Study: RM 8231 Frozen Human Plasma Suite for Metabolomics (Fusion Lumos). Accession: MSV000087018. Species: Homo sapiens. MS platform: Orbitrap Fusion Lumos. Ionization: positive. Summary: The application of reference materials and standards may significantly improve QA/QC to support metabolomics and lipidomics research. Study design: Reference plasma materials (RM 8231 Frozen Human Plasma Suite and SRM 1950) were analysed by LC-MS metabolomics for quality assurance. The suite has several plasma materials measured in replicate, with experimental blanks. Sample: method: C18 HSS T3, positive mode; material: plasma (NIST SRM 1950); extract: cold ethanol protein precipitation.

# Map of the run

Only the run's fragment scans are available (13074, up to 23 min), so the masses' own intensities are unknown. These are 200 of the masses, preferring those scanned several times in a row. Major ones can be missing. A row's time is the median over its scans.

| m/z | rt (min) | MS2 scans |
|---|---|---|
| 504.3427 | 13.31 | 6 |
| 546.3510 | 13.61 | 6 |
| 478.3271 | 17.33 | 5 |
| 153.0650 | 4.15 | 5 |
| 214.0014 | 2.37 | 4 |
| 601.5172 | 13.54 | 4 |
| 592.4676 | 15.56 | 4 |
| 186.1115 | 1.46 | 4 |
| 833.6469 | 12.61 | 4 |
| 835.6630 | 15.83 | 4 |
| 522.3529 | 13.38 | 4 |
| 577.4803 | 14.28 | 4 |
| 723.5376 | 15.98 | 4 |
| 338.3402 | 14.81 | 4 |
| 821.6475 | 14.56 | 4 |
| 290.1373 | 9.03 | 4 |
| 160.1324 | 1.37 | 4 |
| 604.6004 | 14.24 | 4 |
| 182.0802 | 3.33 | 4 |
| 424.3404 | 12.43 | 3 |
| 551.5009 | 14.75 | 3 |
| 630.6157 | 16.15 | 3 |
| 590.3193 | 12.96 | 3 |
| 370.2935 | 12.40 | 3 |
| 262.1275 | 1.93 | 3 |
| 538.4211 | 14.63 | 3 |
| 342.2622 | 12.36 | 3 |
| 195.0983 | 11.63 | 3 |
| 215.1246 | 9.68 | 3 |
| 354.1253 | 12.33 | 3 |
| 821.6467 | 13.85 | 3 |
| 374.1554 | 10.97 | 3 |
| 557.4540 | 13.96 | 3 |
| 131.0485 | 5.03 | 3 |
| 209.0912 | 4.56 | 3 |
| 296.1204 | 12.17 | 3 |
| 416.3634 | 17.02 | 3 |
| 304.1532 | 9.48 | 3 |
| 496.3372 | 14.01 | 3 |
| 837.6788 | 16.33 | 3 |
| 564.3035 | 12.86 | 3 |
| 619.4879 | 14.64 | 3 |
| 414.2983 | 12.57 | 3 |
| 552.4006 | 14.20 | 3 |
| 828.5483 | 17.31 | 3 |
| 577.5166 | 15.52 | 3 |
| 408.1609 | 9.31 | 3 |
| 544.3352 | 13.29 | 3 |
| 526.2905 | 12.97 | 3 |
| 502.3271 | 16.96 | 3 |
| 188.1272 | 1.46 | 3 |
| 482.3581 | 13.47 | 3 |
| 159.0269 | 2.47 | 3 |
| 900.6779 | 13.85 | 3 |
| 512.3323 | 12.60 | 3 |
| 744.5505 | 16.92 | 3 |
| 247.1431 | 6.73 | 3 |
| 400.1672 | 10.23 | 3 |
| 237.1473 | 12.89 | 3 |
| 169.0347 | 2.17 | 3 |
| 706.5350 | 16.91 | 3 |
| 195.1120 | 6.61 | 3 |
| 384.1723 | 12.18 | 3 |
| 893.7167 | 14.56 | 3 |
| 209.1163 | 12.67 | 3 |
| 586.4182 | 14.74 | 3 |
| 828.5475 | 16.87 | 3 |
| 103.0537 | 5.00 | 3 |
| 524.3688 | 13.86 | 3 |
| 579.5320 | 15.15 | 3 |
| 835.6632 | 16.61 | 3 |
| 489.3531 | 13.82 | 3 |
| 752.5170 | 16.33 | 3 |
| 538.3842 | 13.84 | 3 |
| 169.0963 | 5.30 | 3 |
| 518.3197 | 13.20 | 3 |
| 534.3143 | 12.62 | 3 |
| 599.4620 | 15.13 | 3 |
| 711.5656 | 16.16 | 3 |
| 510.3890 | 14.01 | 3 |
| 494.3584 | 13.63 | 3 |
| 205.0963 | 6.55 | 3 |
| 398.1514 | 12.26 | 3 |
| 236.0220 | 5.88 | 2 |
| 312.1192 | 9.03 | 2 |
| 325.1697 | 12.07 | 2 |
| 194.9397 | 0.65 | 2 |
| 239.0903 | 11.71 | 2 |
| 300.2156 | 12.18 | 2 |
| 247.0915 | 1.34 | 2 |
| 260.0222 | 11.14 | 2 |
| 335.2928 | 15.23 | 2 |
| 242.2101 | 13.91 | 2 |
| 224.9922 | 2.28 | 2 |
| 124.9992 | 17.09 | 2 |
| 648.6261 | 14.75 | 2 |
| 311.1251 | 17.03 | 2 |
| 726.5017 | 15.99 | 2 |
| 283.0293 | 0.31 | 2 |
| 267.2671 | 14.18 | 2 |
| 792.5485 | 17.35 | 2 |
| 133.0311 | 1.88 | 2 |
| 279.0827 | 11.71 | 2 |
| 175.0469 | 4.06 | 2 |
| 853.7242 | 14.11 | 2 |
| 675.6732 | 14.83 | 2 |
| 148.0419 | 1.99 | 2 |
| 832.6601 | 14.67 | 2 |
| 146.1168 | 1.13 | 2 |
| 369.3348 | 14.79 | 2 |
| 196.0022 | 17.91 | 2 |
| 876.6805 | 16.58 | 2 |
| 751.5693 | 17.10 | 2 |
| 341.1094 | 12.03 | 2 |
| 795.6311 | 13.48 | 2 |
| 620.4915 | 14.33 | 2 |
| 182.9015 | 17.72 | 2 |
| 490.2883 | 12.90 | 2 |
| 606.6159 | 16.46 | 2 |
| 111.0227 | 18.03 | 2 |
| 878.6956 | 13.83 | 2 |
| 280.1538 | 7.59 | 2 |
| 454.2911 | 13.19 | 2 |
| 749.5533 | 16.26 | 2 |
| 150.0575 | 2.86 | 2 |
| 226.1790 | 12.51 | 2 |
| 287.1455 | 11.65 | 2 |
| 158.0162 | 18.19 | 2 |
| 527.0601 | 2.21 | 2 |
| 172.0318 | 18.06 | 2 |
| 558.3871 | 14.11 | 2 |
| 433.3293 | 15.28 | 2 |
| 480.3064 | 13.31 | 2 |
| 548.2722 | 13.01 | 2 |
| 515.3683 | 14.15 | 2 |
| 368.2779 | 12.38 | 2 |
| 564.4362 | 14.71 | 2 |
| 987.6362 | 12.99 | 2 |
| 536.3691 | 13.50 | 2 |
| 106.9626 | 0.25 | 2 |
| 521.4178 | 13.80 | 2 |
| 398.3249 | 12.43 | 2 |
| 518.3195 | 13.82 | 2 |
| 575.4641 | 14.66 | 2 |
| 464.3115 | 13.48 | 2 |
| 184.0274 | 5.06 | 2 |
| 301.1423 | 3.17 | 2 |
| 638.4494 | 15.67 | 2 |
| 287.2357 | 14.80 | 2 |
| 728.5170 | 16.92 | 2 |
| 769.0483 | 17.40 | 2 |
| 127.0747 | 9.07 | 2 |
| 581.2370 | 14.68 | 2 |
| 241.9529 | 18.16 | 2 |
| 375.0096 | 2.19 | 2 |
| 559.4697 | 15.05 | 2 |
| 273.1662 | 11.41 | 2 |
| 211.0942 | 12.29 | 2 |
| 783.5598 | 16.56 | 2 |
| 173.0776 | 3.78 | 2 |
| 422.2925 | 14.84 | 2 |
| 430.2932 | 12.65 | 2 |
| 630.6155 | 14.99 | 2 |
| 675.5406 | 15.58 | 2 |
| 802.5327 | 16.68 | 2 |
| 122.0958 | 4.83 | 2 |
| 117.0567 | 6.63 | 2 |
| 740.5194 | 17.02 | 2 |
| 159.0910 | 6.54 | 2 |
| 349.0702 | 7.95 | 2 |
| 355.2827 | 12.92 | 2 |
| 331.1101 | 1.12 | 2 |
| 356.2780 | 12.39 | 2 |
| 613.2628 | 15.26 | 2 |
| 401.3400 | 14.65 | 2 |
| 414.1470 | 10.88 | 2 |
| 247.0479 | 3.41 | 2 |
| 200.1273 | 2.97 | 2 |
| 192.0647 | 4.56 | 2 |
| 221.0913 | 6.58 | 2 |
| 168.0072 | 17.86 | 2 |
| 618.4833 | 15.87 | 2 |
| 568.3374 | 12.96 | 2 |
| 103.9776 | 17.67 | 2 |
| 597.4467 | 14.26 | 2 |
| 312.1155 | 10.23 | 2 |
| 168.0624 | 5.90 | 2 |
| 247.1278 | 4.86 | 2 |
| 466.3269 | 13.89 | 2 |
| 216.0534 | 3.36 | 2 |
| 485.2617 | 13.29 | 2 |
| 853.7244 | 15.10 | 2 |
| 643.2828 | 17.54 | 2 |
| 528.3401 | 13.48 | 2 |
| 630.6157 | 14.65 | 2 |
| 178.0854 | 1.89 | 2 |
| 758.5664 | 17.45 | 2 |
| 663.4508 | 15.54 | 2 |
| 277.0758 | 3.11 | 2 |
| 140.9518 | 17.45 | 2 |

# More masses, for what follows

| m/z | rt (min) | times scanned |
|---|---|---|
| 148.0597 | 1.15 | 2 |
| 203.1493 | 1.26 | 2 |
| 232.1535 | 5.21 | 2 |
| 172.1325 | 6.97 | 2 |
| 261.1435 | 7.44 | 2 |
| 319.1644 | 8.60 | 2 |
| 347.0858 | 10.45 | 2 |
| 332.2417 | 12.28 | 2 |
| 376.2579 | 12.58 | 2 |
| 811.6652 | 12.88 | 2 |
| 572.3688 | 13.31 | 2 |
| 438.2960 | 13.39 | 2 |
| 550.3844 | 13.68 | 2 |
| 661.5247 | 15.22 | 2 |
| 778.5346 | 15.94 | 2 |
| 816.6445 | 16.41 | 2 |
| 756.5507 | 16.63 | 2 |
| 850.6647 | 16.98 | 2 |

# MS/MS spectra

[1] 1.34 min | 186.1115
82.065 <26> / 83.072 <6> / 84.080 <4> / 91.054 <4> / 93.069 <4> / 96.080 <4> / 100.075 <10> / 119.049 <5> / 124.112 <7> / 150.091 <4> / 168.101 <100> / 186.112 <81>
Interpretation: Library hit: Ecgonine; C9H15NO3; [M+H]+; CN1C2CCC1C(C(=O)O)C(O)C2.
Peak assignments:
  186.112 precursor
  168.101 C9H14NO2+
  124.112 C8H14N+
  100.075 C5H10NO+
  93.069 C7H9+
  82.065 C5H8N+

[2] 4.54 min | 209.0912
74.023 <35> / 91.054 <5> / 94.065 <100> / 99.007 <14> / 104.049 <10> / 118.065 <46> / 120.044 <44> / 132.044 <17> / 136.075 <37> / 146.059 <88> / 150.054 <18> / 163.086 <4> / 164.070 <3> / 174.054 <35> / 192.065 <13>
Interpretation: Kynurenine, C10H12N2O3, [M+H]+, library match (level 2). SMILES c1ccc(C(=O)CC(N)C(=O)O)c(N)c1.
Peak assignments:
  192.065 C10H10NO3+
  174.054 C10H8NO2+
  164.070 C9H10NO2+
  150.054 C8H8NO2+
  146.059 C9H8NO+
  136.075 C8H10NO+ (*CC(=O)c1ccccc1N)
  132.044 C8H6NO+
  120.044 C7H6NO+ (*C(=O)c1ccccc1N)
  118.065 C8H8N+
  104.049 C7H6N+
  99.007 C4H3O3+
  94.065 C6H8N+ (*c1ccccc1N)
  74.023 C2H4NO2+

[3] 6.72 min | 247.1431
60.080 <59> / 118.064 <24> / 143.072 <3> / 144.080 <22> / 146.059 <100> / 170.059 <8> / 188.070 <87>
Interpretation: Hypaphorine, C14H18N2O2, [M+H]+, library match (level 2). SMILES C[N+](C)(C)C(Cc1c[nH]c2ccccc12)C(=O)[O-].
Peak assignments:
  188.070 C11H10NO2+
  170.059 C11H8NO+
  146.059 C9H8NO+
  144.080 C10H10N+
  118.064 C8H8N+ (*c1c[nH]c2ccccc12)
  60.080 C3H10N+ protonated trimethylamine

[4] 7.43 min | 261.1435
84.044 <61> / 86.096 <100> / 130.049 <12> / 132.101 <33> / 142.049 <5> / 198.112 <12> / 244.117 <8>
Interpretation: [M+H]+ of gamma-Glutamylleucine (C11H20N2O5); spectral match. C(O)(CCC(N)C(=O)O)=NC(CC(C)C)C(=O)O Stereochemistry is not determined. Belongs to Organic acids and derivatives > Carboxylic acids and derivatives.
Peak assignments:
  244.117 C11H18NO5+
  198.112 C10H16NO3+
  142.049 C6H8NO3+
  132.101 C6H14NO2+
  130.049 C5H8NO3+
  86.096 C5H12N+
  84.044 C4H6NO+

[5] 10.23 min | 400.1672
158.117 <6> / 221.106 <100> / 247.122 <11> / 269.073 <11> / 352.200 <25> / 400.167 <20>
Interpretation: [M+H]+, C21H25N3O3S, [O-][S+]1c2ccccc2N=C(N2CCN(CCOCCO)CC2)c2ccccc21, Quetiapine Sulfoxide [level 2].
Peak assignments:
  400.167 precursor
  352.200 C21H26N3O2+
  269.073 C15H13N2OS+
  221.106 C15H13N2+
  158.117 C8H16NO2+

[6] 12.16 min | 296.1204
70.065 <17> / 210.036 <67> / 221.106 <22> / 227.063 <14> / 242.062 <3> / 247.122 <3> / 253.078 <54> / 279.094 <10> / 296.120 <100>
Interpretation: C17H17N3S, [M+H]+, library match (level 2). SMILES c1ccc2c(c1)N=C(N1CCNCC1)c1ccccc1S2.
Peak assignments:
  296.120 precursor
  279.094 C17H15N2S+
  253.078 C15H13N2S+
  247.122 C17H15N2+
  227.063 C13H11N2S+
  221.106 C15H13N2+
  210.036 C13H8NS+ (*C1=Nc2ccccc2Sc2ccccc21)
  70.065 C4H8N+

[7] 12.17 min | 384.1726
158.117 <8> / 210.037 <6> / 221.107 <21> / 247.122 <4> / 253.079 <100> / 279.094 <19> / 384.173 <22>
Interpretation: Best structure, with high confidence: Quetiapine, OCCOCCN1CCN(C2=Nc3ccccc3Sc3ccccc32)CC1 (C21H25N3O2S, [M+H]+).

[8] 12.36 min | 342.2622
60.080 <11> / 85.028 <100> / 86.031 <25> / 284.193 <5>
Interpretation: Fragments are those of a acylcarnitine. Mass fits CAR 12:1, C19H35NO4, as [M+H]+. The chain is known only by its carbons and double bonds.
Peak assignments:
  85.028 C4H5O2+
  60.080 C3H10N+

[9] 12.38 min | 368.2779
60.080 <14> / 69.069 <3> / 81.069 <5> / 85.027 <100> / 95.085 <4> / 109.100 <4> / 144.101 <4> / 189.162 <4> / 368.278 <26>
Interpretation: Level 3: CAR 14:2 | C21H37NO4 | [M+H]+. Double-bond position and branching are not determined.
Peak assignments:
  368.278 precursor
  189.162 C14H21+
  95.085 C7H11+
  85.027 C4H5O2+
  81.069 C6H9+
  60.080 C3H10N+

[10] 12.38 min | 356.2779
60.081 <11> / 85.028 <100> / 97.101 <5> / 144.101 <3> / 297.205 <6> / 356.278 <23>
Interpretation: Level 3: CAR 13:1 | C20H37NO4 | [M+H]+.
Peak assignments:
  356.278 precursor
  297.205 C17H29O4+
  97.101 C7H13+
  85.028 C4H5O2+
  60.081 C3H10N+

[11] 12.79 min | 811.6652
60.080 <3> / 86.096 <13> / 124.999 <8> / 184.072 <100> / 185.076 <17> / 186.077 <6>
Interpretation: Lipid: SM 42:3;O2 (C47H91N2O6P, [M+H]+).
Peak assignments:
  184.072 C5H15NO4P+
  124.999 C2H6O4P+
  86.096 C5H12N+

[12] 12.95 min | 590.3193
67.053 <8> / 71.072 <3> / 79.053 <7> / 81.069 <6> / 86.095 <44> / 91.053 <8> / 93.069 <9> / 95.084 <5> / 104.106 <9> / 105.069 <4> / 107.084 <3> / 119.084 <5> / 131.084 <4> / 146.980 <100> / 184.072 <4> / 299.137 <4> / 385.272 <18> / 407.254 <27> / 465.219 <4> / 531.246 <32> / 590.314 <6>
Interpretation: A weak lead: LPC 22:6, C30H50NO7P, [M+Na]+. (p = 0.60).
Peak assignments:
  590.314 precursor
  531.246 C27H41NaO7P+
  385.272 C25H37O3+
  146.980 C2H5NaO4P+
  119.084 C9H11+
  105.069 C8H9+
  104.106 C5H14NO+
  95.084 C7H11+
  93.069 C7H9+
  91.053 C7H7+
  86.095 C5H12N+
  81.069 C6H9+
  79.053 C6H7+
  67.053 C5H7+

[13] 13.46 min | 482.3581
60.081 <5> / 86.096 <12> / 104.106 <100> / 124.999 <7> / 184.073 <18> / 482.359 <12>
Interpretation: LPC O-16:0, C24H52NO6P, [M+H]+ (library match). Compound class: ether lysophosphatidylcholine.
Peak assignments:
  482.359 precursor
  184.073 C5H15NO4P+
  124.999 C2H6O4P+
  104.106 C5H14NO+
  86.096 C5H12N+
  60.081 C3H10N+

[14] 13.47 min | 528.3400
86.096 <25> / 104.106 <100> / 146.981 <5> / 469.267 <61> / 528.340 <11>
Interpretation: Probably LPC O-18:2, C26H52NO6P, as [M+Na]+. (p = 0.83).
Peak assignments:
  528.340 precursor
  469.267 C23H43NaO6P+
  146.981 C2H5NaO4P+
  104.106 C5H14NO+
  86.096 C5H12N+

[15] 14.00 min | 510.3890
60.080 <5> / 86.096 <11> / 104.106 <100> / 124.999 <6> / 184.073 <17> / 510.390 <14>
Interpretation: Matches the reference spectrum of LPC O-18:0: C26H56NO6P, ion [M+H]+. Branching and the place of the chain on the backbone are not determined. Compound class: ether lysophosphatidylcholine.
Peak assignments:
  510.390 precursor
  184.073 C5H15NO4P+
  124.999 C2H6O4P+
  104.106 C5H14NO+
  86.096 C5H12N+
  60.080 C3H10N+

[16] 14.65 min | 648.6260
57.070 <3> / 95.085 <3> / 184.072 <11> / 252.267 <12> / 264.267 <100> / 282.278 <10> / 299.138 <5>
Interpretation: ceramide; Cer 18:1;O2/24:1; C42H81NO3; [M+H]+. Double-bond positions are not determined.
Peak assignments:
  282.278 C18H36NO+
  264.267 C18H34N+
  252.267 C17H34N+

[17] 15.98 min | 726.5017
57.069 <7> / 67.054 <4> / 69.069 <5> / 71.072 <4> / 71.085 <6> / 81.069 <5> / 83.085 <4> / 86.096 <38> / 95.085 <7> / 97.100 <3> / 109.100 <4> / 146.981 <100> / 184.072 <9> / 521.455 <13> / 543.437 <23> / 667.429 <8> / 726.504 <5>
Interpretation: Lipid PC 30:1 (C38H74NO8P, [M+Na]+); chains and positions are not fixed. (p = 0.96).
Peak assignments:
  726.504 precursor
  543.437 C35H59O4+
  521.455 C36H59NO+•
  146.981 C2H5NaO4P+
  109.100 C8H13+
  95.085 C7H11+
  86.096 C5H12N+
  83.085 C6H11+
  81.069 C6H9+
  71.085 C5H11+
  69.069 C5H9+
  67.054 C5H7+
  57.069 C4H9+

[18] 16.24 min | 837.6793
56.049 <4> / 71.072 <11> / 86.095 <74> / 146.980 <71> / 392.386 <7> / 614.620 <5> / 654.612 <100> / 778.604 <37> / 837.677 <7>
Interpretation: Probably SM 42:1;O2, C47H95N2O6P, as [M+Na]+. (p = 0.83).
Peak assignments:
  837.677 precursor
  778.604 C44H86NNaO6P+
  614.620 C42H80NO+
  392.386 C26H50NO+
  86.095 C5H12N+
  56.049 C3H6N+

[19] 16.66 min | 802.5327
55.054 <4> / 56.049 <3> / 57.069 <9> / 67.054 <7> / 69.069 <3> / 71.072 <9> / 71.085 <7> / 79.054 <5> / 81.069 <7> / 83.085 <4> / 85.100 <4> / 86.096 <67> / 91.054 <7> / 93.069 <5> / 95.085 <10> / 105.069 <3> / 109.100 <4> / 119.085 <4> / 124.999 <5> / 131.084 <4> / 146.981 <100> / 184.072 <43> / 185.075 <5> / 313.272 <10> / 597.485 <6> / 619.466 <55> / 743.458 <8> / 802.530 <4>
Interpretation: Lipid PC 36:5 (C44H78NO8P, [M+Na]+); chains and positions are not fixed. (p = 0.90).
Peak assignments:
  802.530 precursor
  743.458 C41H69NaO8P+
  597.485 C39H65O4+
  313.272 C19H37O3+
  146.981 C2H5NaO4P+
  131.084 C10H11+
  119.085 C9H11+
  95.085 C7H11+
  93.069 C7H9+
  91.054 C7H7+
  86.096 C5H12N+
  85.100 C6H13+
  81.069 C6H9+
  79.054 C6H7+
  71.085 C5H11+
  67.054 C5H7+
  57.069 C4H9+

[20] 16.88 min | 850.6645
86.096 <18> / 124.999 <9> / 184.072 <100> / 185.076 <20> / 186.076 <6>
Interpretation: ether phosphatidylcholine; PC O-42:5; C50H92NO7P; [M+H]+.
Peak assignments:
  184.072 C5H15NO4P+
  124.999 C2H6O4P+
  86.096 C5H12N+

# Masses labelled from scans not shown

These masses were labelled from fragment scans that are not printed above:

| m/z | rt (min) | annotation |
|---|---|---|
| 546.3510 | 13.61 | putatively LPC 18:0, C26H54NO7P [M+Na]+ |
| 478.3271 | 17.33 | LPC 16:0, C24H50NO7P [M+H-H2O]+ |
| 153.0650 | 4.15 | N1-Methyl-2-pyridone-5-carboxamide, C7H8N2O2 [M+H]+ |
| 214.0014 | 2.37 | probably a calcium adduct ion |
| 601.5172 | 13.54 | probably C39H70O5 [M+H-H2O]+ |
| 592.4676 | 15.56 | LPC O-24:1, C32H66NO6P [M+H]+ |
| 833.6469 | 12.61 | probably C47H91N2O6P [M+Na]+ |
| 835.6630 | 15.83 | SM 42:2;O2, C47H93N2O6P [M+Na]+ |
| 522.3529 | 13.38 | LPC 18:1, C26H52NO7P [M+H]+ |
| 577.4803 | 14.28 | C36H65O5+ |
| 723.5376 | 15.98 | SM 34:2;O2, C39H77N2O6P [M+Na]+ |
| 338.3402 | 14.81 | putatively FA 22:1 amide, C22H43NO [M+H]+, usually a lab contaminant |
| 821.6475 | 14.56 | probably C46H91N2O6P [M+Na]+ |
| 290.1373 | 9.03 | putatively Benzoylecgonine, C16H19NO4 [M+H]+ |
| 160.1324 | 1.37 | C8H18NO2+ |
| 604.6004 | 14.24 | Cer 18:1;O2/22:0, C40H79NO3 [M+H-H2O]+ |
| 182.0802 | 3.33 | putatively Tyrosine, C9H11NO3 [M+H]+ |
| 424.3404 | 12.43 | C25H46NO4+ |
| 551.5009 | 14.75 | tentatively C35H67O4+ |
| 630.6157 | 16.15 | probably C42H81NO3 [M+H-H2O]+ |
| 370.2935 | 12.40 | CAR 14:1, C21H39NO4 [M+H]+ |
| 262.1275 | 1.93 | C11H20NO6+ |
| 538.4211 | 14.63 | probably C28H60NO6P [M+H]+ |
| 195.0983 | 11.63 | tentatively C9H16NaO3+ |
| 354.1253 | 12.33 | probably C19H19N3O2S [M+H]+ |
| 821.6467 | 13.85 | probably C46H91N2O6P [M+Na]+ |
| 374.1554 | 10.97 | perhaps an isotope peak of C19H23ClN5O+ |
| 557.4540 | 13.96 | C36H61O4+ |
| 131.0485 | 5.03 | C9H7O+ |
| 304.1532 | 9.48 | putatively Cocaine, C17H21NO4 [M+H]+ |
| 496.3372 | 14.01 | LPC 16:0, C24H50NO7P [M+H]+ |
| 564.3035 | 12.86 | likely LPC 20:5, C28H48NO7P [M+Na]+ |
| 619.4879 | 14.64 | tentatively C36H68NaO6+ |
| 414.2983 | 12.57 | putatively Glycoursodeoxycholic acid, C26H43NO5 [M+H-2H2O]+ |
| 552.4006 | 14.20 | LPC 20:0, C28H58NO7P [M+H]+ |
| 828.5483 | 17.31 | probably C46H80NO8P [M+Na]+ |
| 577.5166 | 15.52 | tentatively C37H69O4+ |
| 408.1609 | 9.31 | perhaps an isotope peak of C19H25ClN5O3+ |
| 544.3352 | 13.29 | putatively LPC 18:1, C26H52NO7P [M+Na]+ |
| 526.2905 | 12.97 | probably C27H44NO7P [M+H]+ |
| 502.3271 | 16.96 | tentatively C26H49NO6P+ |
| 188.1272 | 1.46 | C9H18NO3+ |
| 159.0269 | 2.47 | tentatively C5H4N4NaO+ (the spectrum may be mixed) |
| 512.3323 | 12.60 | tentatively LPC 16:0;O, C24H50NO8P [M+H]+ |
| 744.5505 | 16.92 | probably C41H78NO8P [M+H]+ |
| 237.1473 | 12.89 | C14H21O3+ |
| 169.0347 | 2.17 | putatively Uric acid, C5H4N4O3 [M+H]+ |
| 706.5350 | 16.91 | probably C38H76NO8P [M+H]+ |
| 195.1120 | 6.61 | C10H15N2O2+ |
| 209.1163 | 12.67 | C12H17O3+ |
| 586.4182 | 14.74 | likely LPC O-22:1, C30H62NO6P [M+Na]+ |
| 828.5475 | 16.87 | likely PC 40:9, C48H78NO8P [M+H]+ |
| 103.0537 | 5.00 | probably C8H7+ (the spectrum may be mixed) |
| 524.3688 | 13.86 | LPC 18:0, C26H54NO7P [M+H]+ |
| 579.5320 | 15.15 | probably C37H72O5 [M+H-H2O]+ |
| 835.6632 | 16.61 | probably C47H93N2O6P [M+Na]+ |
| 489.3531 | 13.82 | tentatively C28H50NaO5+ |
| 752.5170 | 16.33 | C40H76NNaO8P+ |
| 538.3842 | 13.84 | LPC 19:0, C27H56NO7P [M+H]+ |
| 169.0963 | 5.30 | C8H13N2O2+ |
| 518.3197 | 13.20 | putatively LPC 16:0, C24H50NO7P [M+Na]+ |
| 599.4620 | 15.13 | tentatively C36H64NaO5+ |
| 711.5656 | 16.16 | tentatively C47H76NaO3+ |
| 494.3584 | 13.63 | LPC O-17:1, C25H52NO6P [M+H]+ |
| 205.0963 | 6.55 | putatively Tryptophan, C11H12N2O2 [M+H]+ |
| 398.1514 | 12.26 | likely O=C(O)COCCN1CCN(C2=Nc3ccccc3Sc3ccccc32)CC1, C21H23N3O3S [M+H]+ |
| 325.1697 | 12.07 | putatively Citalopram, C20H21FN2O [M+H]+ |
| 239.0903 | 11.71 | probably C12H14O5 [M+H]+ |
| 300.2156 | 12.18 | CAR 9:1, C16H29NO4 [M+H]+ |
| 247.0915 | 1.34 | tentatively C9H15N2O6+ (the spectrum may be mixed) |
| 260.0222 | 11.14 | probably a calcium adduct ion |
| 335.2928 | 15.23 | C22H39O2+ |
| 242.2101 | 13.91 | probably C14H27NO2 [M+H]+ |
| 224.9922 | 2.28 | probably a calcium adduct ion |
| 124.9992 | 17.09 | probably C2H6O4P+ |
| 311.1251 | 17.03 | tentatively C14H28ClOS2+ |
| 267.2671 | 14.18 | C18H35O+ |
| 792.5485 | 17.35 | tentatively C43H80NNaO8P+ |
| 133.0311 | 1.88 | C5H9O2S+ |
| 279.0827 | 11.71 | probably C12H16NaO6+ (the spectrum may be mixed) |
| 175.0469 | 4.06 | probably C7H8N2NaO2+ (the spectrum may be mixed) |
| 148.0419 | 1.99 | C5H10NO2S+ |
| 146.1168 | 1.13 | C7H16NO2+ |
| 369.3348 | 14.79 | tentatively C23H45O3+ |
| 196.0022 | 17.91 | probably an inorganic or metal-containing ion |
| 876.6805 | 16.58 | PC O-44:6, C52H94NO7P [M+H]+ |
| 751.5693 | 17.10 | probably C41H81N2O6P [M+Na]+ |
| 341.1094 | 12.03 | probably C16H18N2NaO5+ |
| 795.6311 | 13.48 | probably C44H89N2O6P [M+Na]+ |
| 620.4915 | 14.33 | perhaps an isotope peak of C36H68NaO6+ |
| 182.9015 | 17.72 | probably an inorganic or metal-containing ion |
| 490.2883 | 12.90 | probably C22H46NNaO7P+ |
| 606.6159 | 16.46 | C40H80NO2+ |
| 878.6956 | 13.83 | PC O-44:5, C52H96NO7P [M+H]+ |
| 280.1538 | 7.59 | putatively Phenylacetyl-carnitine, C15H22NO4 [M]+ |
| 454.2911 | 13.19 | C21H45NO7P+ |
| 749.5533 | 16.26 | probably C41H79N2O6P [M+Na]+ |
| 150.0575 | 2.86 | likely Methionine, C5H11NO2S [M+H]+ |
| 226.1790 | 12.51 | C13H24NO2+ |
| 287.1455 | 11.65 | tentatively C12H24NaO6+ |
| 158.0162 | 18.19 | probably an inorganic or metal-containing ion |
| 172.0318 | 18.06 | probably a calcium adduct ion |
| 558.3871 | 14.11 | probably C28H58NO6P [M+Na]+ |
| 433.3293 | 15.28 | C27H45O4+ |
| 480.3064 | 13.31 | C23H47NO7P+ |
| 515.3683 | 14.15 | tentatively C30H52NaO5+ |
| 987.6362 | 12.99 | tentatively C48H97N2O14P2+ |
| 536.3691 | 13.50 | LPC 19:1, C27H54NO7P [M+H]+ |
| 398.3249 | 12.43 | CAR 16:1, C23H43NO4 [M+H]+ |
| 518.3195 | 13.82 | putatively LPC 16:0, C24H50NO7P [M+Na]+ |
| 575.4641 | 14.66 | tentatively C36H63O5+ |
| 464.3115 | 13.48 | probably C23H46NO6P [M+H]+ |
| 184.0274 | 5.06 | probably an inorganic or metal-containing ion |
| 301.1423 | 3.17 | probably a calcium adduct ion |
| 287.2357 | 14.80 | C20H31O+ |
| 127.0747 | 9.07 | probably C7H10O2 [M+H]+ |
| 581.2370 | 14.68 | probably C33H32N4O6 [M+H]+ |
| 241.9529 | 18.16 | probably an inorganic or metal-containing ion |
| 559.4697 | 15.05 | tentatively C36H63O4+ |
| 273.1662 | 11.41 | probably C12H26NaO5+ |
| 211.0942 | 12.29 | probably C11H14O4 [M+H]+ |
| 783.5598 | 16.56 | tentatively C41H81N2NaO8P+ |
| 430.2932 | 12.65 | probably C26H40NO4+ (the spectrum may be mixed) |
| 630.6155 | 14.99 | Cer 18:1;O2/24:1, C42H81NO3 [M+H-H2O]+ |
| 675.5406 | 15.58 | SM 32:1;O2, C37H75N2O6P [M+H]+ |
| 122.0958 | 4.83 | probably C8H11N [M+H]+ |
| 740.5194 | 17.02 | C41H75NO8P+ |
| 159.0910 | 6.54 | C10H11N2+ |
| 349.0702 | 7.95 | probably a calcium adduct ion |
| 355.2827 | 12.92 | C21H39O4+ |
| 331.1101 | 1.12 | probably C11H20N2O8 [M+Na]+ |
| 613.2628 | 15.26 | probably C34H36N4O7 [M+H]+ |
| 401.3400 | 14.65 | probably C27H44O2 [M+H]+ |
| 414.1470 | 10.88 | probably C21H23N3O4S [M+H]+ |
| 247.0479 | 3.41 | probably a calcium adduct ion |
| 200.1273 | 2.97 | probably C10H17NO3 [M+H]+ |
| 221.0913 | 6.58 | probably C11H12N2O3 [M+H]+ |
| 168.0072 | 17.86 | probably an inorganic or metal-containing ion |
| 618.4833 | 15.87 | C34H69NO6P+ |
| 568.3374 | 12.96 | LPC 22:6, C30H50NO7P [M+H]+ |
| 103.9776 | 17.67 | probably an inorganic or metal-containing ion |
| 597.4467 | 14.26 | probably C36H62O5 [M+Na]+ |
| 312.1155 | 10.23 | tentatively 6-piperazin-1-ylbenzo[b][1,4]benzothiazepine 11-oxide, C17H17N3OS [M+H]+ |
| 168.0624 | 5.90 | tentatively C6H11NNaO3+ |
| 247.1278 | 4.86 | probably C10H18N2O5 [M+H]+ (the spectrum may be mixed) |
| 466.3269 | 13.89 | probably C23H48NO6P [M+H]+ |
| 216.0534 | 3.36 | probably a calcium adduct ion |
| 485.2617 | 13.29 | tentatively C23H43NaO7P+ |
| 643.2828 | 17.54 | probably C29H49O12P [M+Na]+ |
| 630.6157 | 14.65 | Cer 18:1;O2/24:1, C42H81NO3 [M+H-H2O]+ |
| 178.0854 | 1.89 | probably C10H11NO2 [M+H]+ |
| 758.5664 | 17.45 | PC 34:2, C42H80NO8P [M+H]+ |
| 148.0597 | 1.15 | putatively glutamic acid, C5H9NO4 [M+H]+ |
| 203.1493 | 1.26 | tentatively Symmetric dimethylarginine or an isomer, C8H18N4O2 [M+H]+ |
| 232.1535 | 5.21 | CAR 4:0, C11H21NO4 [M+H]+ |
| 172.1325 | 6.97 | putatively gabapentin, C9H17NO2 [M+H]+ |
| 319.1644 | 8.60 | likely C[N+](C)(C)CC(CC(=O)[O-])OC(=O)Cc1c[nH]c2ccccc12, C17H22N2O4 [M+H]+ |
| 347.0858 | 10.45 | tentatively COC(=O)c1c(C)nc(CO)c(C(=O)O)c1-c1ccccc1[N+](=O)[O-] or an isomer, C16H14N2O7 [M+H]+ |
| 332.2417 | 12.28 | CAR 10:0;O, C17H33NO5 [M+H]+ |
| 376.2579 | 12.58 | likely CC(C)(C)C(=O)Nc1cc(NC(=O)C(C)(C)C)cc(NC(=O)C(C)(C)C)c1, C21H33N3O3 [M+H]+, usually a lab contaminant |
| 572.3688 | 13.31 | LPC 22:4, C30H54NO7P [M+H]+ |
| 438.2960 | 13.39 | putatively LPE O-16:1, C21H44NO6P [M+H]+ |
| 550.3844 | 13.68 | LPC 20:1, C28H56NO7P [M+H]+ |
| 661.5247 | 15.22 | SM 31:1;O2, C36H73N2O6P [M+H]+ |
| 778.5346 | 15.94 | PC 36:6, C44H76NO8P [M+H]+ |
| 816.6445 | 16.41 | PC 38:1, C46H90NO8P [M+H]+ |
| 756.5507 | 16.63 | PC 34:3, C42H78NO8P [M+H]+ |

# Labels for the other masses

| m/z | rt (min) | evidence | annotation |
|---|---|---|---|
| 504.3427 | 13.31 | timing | probably [M+H-H2O]+ of the molecule that gives 522.3529 (LPC 18:1) |
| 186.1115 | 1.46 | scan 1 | putatively Ecgonine, C9H15NO3 [M+H]+ |
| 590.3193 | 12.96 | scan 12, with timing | probably [M+Na]+ of the molecule that gives 568.3374 (LPC 22:6) |
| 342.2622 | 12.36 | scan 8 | CAR 12:1, C19H35NO4 [M+H]+ |
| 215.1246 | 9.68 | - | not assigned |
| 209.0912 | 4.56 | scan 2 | putatively Kynurenine, C10H12N2O3 [M+H]+ |
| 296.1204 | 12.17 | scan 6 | putatively c1ccc2c(c1)N=C(N1CCNCC1)c1ccccc1S2, C17H17N3S [M+H]+ |
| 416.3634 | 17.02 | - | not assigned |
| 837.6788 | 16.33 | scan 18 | likely SM 42:1;O2, C47H95N2O6P [M+Na]+ |
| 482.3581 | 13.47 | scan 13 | putatively LPC O-16:0, C24H52NO6P [M+H]+ |
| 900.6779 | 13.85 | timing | probably [M+Na]+ of the molecule that gives 878.6956 (PC O-44:5) |
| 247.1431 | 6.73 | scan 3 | putatively Hypaphorine, C14H18N2O2 [M+H]+ |
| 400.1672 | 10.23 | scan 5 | putatively Quetiapine Sulfoxide, C21H25N3O3S [M+H]+ |
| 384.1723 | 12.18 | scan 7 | likely Quetiapine, C21H25N3O2S [M+H]+ |
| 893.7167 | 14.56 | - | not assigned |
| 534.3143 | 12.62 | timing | probably [M+Na]+ of the molecule that gives 512.3323 (tentatively LPC 16:0;O) |
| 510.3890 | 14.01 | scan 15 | putatively LPC O-18:0, C26H56NO6P [M+H]+ |
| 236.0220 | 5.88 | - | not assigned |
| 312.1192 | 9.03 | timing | probably [M+Na]+ of the molecule that gives 290.1373 (putatively Benzoylecgonine) |
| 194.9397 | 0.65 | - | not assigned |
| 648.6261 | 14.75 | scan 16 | Cer 18:1;O2/24:1, C42H81NO3 [M+H]+ |
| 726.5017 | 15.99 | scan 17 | PC 30:1, C38H74NO8P [M+Na]+ |
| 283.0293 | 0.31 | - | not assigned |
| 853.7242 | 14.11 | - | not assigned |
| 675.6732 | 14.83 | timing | probably [2M+H]+ of the molecule that gives 338.3402 (putatively FA 22:1 amide), usually a lab contaminant |
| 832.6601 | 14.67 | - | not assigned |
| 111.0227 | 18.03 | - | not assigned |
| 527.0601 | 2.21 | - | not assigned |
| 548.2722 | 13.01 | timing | probably [M+Na]+ of the molecule that gives 526.2905 (C27H44NO7P) |
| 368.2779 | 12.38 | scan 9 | CAR 14:2, C21H37NO4 [M+H]+ |
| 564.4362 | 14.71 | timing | probably [M+H]+ of the molecule that gives 586.4182 (likely LPC O-22:1) |
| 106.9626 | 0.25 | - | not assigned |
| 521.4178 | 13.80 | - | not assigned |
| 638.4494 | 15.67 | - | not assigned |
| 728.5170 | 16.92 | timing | probably [M+Na]+ of the molecule that gives 706.5350 (C38H76NO8P) |
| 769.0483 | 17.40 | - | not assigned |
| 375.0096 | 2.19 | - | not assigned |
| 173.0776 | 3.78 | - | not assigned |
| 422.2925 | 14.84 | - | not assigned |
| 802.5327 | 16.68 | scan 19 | PC 36:5, C44H78NO8P [M+Na]+ |
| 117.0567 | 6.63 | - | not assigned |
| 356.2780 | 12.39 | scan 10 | CAR 13:1, C20H37NO4 [M+H]+ |
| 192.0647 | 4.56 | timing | probably [M+H-NH3]+ of the molecule that gives 209.0912 (putatively Kynurenine) |
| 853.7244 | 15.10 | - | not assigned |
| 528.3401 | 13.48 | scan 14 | likely LPC O-18:2, C26H52NO6P [M+Na]+ |
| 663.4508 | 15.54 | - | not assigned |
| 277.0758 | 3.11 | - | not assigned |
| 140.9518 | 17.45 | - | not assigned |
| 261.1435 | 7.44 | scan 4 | putatively gamma-Glutamylleucine or an isomer, C11H20N2O5 [M+H]+ |
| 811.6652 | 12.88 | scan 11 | SM 42:3;O2, C47H91N2O6P [M+H]+ |
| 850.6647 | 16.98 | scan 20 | PC O-42:5, C50H92NO7P [M+H]+ |

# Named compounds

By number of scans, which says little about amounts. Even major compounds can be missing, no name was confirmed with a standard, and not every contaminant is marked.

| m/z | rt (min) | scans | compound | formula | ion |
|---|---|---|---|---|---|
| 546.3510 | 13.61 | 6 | putatively LPC 18:0 | C26H54NO7P | [M+Na]+ |
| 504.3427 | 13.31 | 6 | LPC 18:1 | C26H52NO7P | probably [M+H-H2O]+ |
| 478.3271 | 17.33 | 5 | LPC 16:0 | C24H50NO7P | [M+H-H2O]+ |
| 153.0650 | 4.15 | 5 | N1-Methyl-2-pyridone-5-carboxamide | C7H8N2O2 | [M+H]+ |
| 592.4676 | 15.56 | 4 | LPC O-24:1 | C32H66NO6P | [M+H]+ |
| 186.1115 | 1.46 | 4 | putatively Ecgonine | C9H15NO3 | [M+H]+ |
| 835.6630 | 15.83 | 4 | SM 42:2;O2 | C47H93N2O6P | [M+Na]+ |
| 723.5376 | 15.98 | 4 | SM 34:2;O2 | C39H77N2O6P | [M+Na]+ |
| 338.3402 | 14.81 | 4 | putatively FA 22:1 amide, usually a lab contaminant | C22H43NO | [M+H]+ |
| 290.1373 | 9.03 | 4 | putatively Benzoylecgonine | C16H19NO4 | [M+H]+ |
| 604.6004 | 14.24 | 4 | Cer 18:1;O2/22:0 | C40H79NO3 | [M+H-H2O]+ |
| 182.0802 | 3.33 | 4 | putatively Tyrosine | C9H11NO3 | [M+H]+ |
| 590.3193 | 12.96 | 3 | LPC 22:6 | C30H50NO7P | probably [M+Na]+ |
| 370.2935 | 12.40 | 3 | CAR 14:1 | C21H39NO4 | [M+H]+ |
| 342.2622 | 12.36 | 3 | CAR 12:1 | C19H35NO4 | [M+H]+ |
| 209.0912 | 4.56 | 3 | putatively Kynurenine | C10H12N2O3 | [M+H]+ |
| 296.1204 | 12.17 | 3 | putatively c1ccc2c(c1)N=C(N1CCNCC1)c1ccccc1S2 | C17H17N3S | [M+H]+ |
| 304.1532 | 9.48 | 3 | putatively Cocaine | C17H21NO4 | [M+H]+ |
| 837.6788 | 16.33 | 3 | likely SM 42:1;O2 | C47H95N2O6P | [M+Na]+ |
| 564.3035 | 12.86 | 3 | likely LPC 20:5 | C28H48NO7P | [M+Na]+ |
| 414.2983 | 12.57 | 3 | putatively Glycoursodeoxycholic acid | C26H43NO5 | [M+H-2H2O]+ |
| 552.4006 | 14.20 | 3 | LPC 20:0 | C28H58NO7P | [M+H]+ |
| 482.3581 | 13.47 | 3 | putatively LPC O-16:0 | C24H52NO6P | [M+H]+ |
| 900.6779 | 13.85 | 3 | PC O-44:5 | C52H96NO7P | probably [M+Na]+ |
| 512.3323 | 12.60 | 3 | tentatively LPC 16:0;O | C24H50NO8P | [M+H]+ |
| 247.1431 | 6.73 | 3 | putatively Hypaphorine | C14H18N2O2 | [M+H]+ |
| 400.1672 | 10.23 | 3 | putatively Quetiapine Sulfoxide | C21H25N3O3S | [M+H]+ |
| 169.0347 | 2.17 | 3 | putatively Uric acid | C5H4N4O3 | [M+H]+ |
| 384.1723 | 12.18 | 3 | likely Quetiapine | C21H25N3O2S | [M+H]+ |
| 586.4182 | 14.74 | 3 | likely LPC O-22:1 | C30H62NO6P | [M+Na]+ |
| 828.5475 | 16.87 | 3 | likely PC 40:9 | C48H78NO8P | [M+H]+ |
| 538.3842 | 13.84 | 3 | LPC 19:0 | C27H56NO7P | [M+H]+ |
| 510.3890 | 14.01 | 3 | putatively LPC O-18:0 | C26H56NO6P | [M+H]+ |
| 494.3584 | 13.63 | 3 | LPC O-17:1 | C25H52NO6P | [M+H]+ |
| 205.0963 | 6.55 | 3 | putatively Tryptophan | C11H12N2O2 | [M+H]+ |
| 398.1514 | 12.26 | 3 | likely O=C(O)COCCN1CCN(C2=Nc3ccccc3Sc3ccccc32)CC1 | C21H23N3O3S | [M+H]+ |
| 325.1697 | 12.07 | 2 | putatively Citalopram | C20H21FN2O | [M+H]+ |
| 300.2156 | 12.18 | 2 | CAR 9:1 | C16H29NO4 | [M+H]+ |
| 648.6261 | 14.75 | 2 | Cer 18:1;O2/24:1 | C42H81NO3 | [M+H]+ |
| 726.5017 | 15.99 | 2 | PC 30:1 | C38H74NO8P | [M+Na]+ |
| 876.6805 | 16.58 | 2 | PC O-44:6 | C52H94NO7P | [M+H]+ |
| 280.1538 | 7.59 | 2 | putatively Phenylacetyl-carnitine | C15H22NO4 | [M]+ |
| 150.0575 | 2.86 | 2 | likely Methionine | C5H11NO2S | [M+H]+ |
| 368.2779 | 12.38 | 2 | CAR 14:2 | C21H37NO4 | [M+H]+ |
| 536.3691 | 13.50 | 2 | LPC 19:1 | C27H54NO7P | [M+H]+ |
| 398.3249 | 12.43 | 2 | CAR 16:1 | C23H43NO4 | [M+H]+ |
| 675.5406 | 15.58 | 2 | SM 32:1;O2 | C37H75N2O6P | [M+H]+ |
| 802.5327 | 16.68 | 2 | PC 36:5 | C44H78NO8P | [M+Na]+ |
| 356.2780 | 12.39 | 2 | CAR 13:1 | C20H37NO4 | [M+H]+ |
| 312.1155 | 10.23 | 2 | tentatively 6-piperazin-1-ylbenzo[b][1,4]benzothiazepine 11-oxide | C17H17N3OS | [M+H]+ |
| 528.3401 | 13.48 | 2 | likely LPC O-18:2 | C26H52NO6P | [M+Na]+ |
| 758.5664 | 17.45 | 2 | PC 34:2 | C42H80NO8P | [M+H]+ |
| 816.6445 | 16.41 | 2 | PC 38:1 | C46H90NO8P | [M+H]+ |
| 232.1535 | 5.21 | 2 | CAR 4:0 | C11H21NO4 | [M+H]+ |
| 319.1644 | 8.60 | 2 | likely C[N+](C)(C)CC(CC(=O)[O-])OC(=O)Cc1c[nH]c2ccccc12 | C17H22N2O4 | [M+H]+ |
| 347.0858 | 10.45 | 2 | tentatively COC(=O)c1c(C)nc(CO)c(C(=O)O)c1-c1ccccc1[N+](=O)[O-] or an isomer | C16H14N2O7 | [M+H]+ |
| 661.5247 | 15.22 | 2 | SM 31:1;O2 | C36H73N2O6P | [M+H]+ |
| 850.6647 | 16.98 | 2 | PC O-42:5 | C50H92NO7P | [M+H]+ |
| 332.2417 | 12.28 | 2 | CAR 10:0;O | C17H33NO5 | [M+H]+ |
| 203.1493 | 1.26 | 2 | tentatively Symmetric dimethylarginine or an isomer | C8H18N4O2 | [M+H]+ |
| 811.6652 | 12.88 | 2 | SM 42:3;O2 | C47H91N2O6P | [M+H]+ |
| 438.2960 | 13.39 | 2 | putatively LPE O-16:1 | C21H44NO6P | [M+H]+ |
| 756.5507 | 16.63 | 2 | PC 34:3 | C42H78NO8P | [M+H]+ |
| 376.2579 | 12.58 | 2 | likely CC(C)(C)C(=O)Nc1cc(NC(=O)C(C)(C)C)cc(NC(=O)C(C)(C)C)c1, usually a lab contaminant | C21H33N3O3 | [M+H]+ |
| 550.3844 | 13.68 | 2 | LPC 20:1 | C28H56NO7P | [M+H]+ |
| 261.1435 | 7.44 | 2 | putatively gamma-Glutamylleucine or an isomer | C11H20N2O5 | [M+H]+ |
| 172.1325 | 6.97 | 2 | putatively gabapentin | C9H17NO2 | [M+H]+ |
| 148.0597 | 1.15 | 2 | putatively glutamic acid | C5H9NO4 | [M+H]+ |
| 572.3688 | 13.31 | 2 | LPC 22:4 | C30H54NO7P | [M+H]+ |
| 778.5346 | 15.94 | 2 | PC 36:6 | C44H76NO8P | [M+H]+ |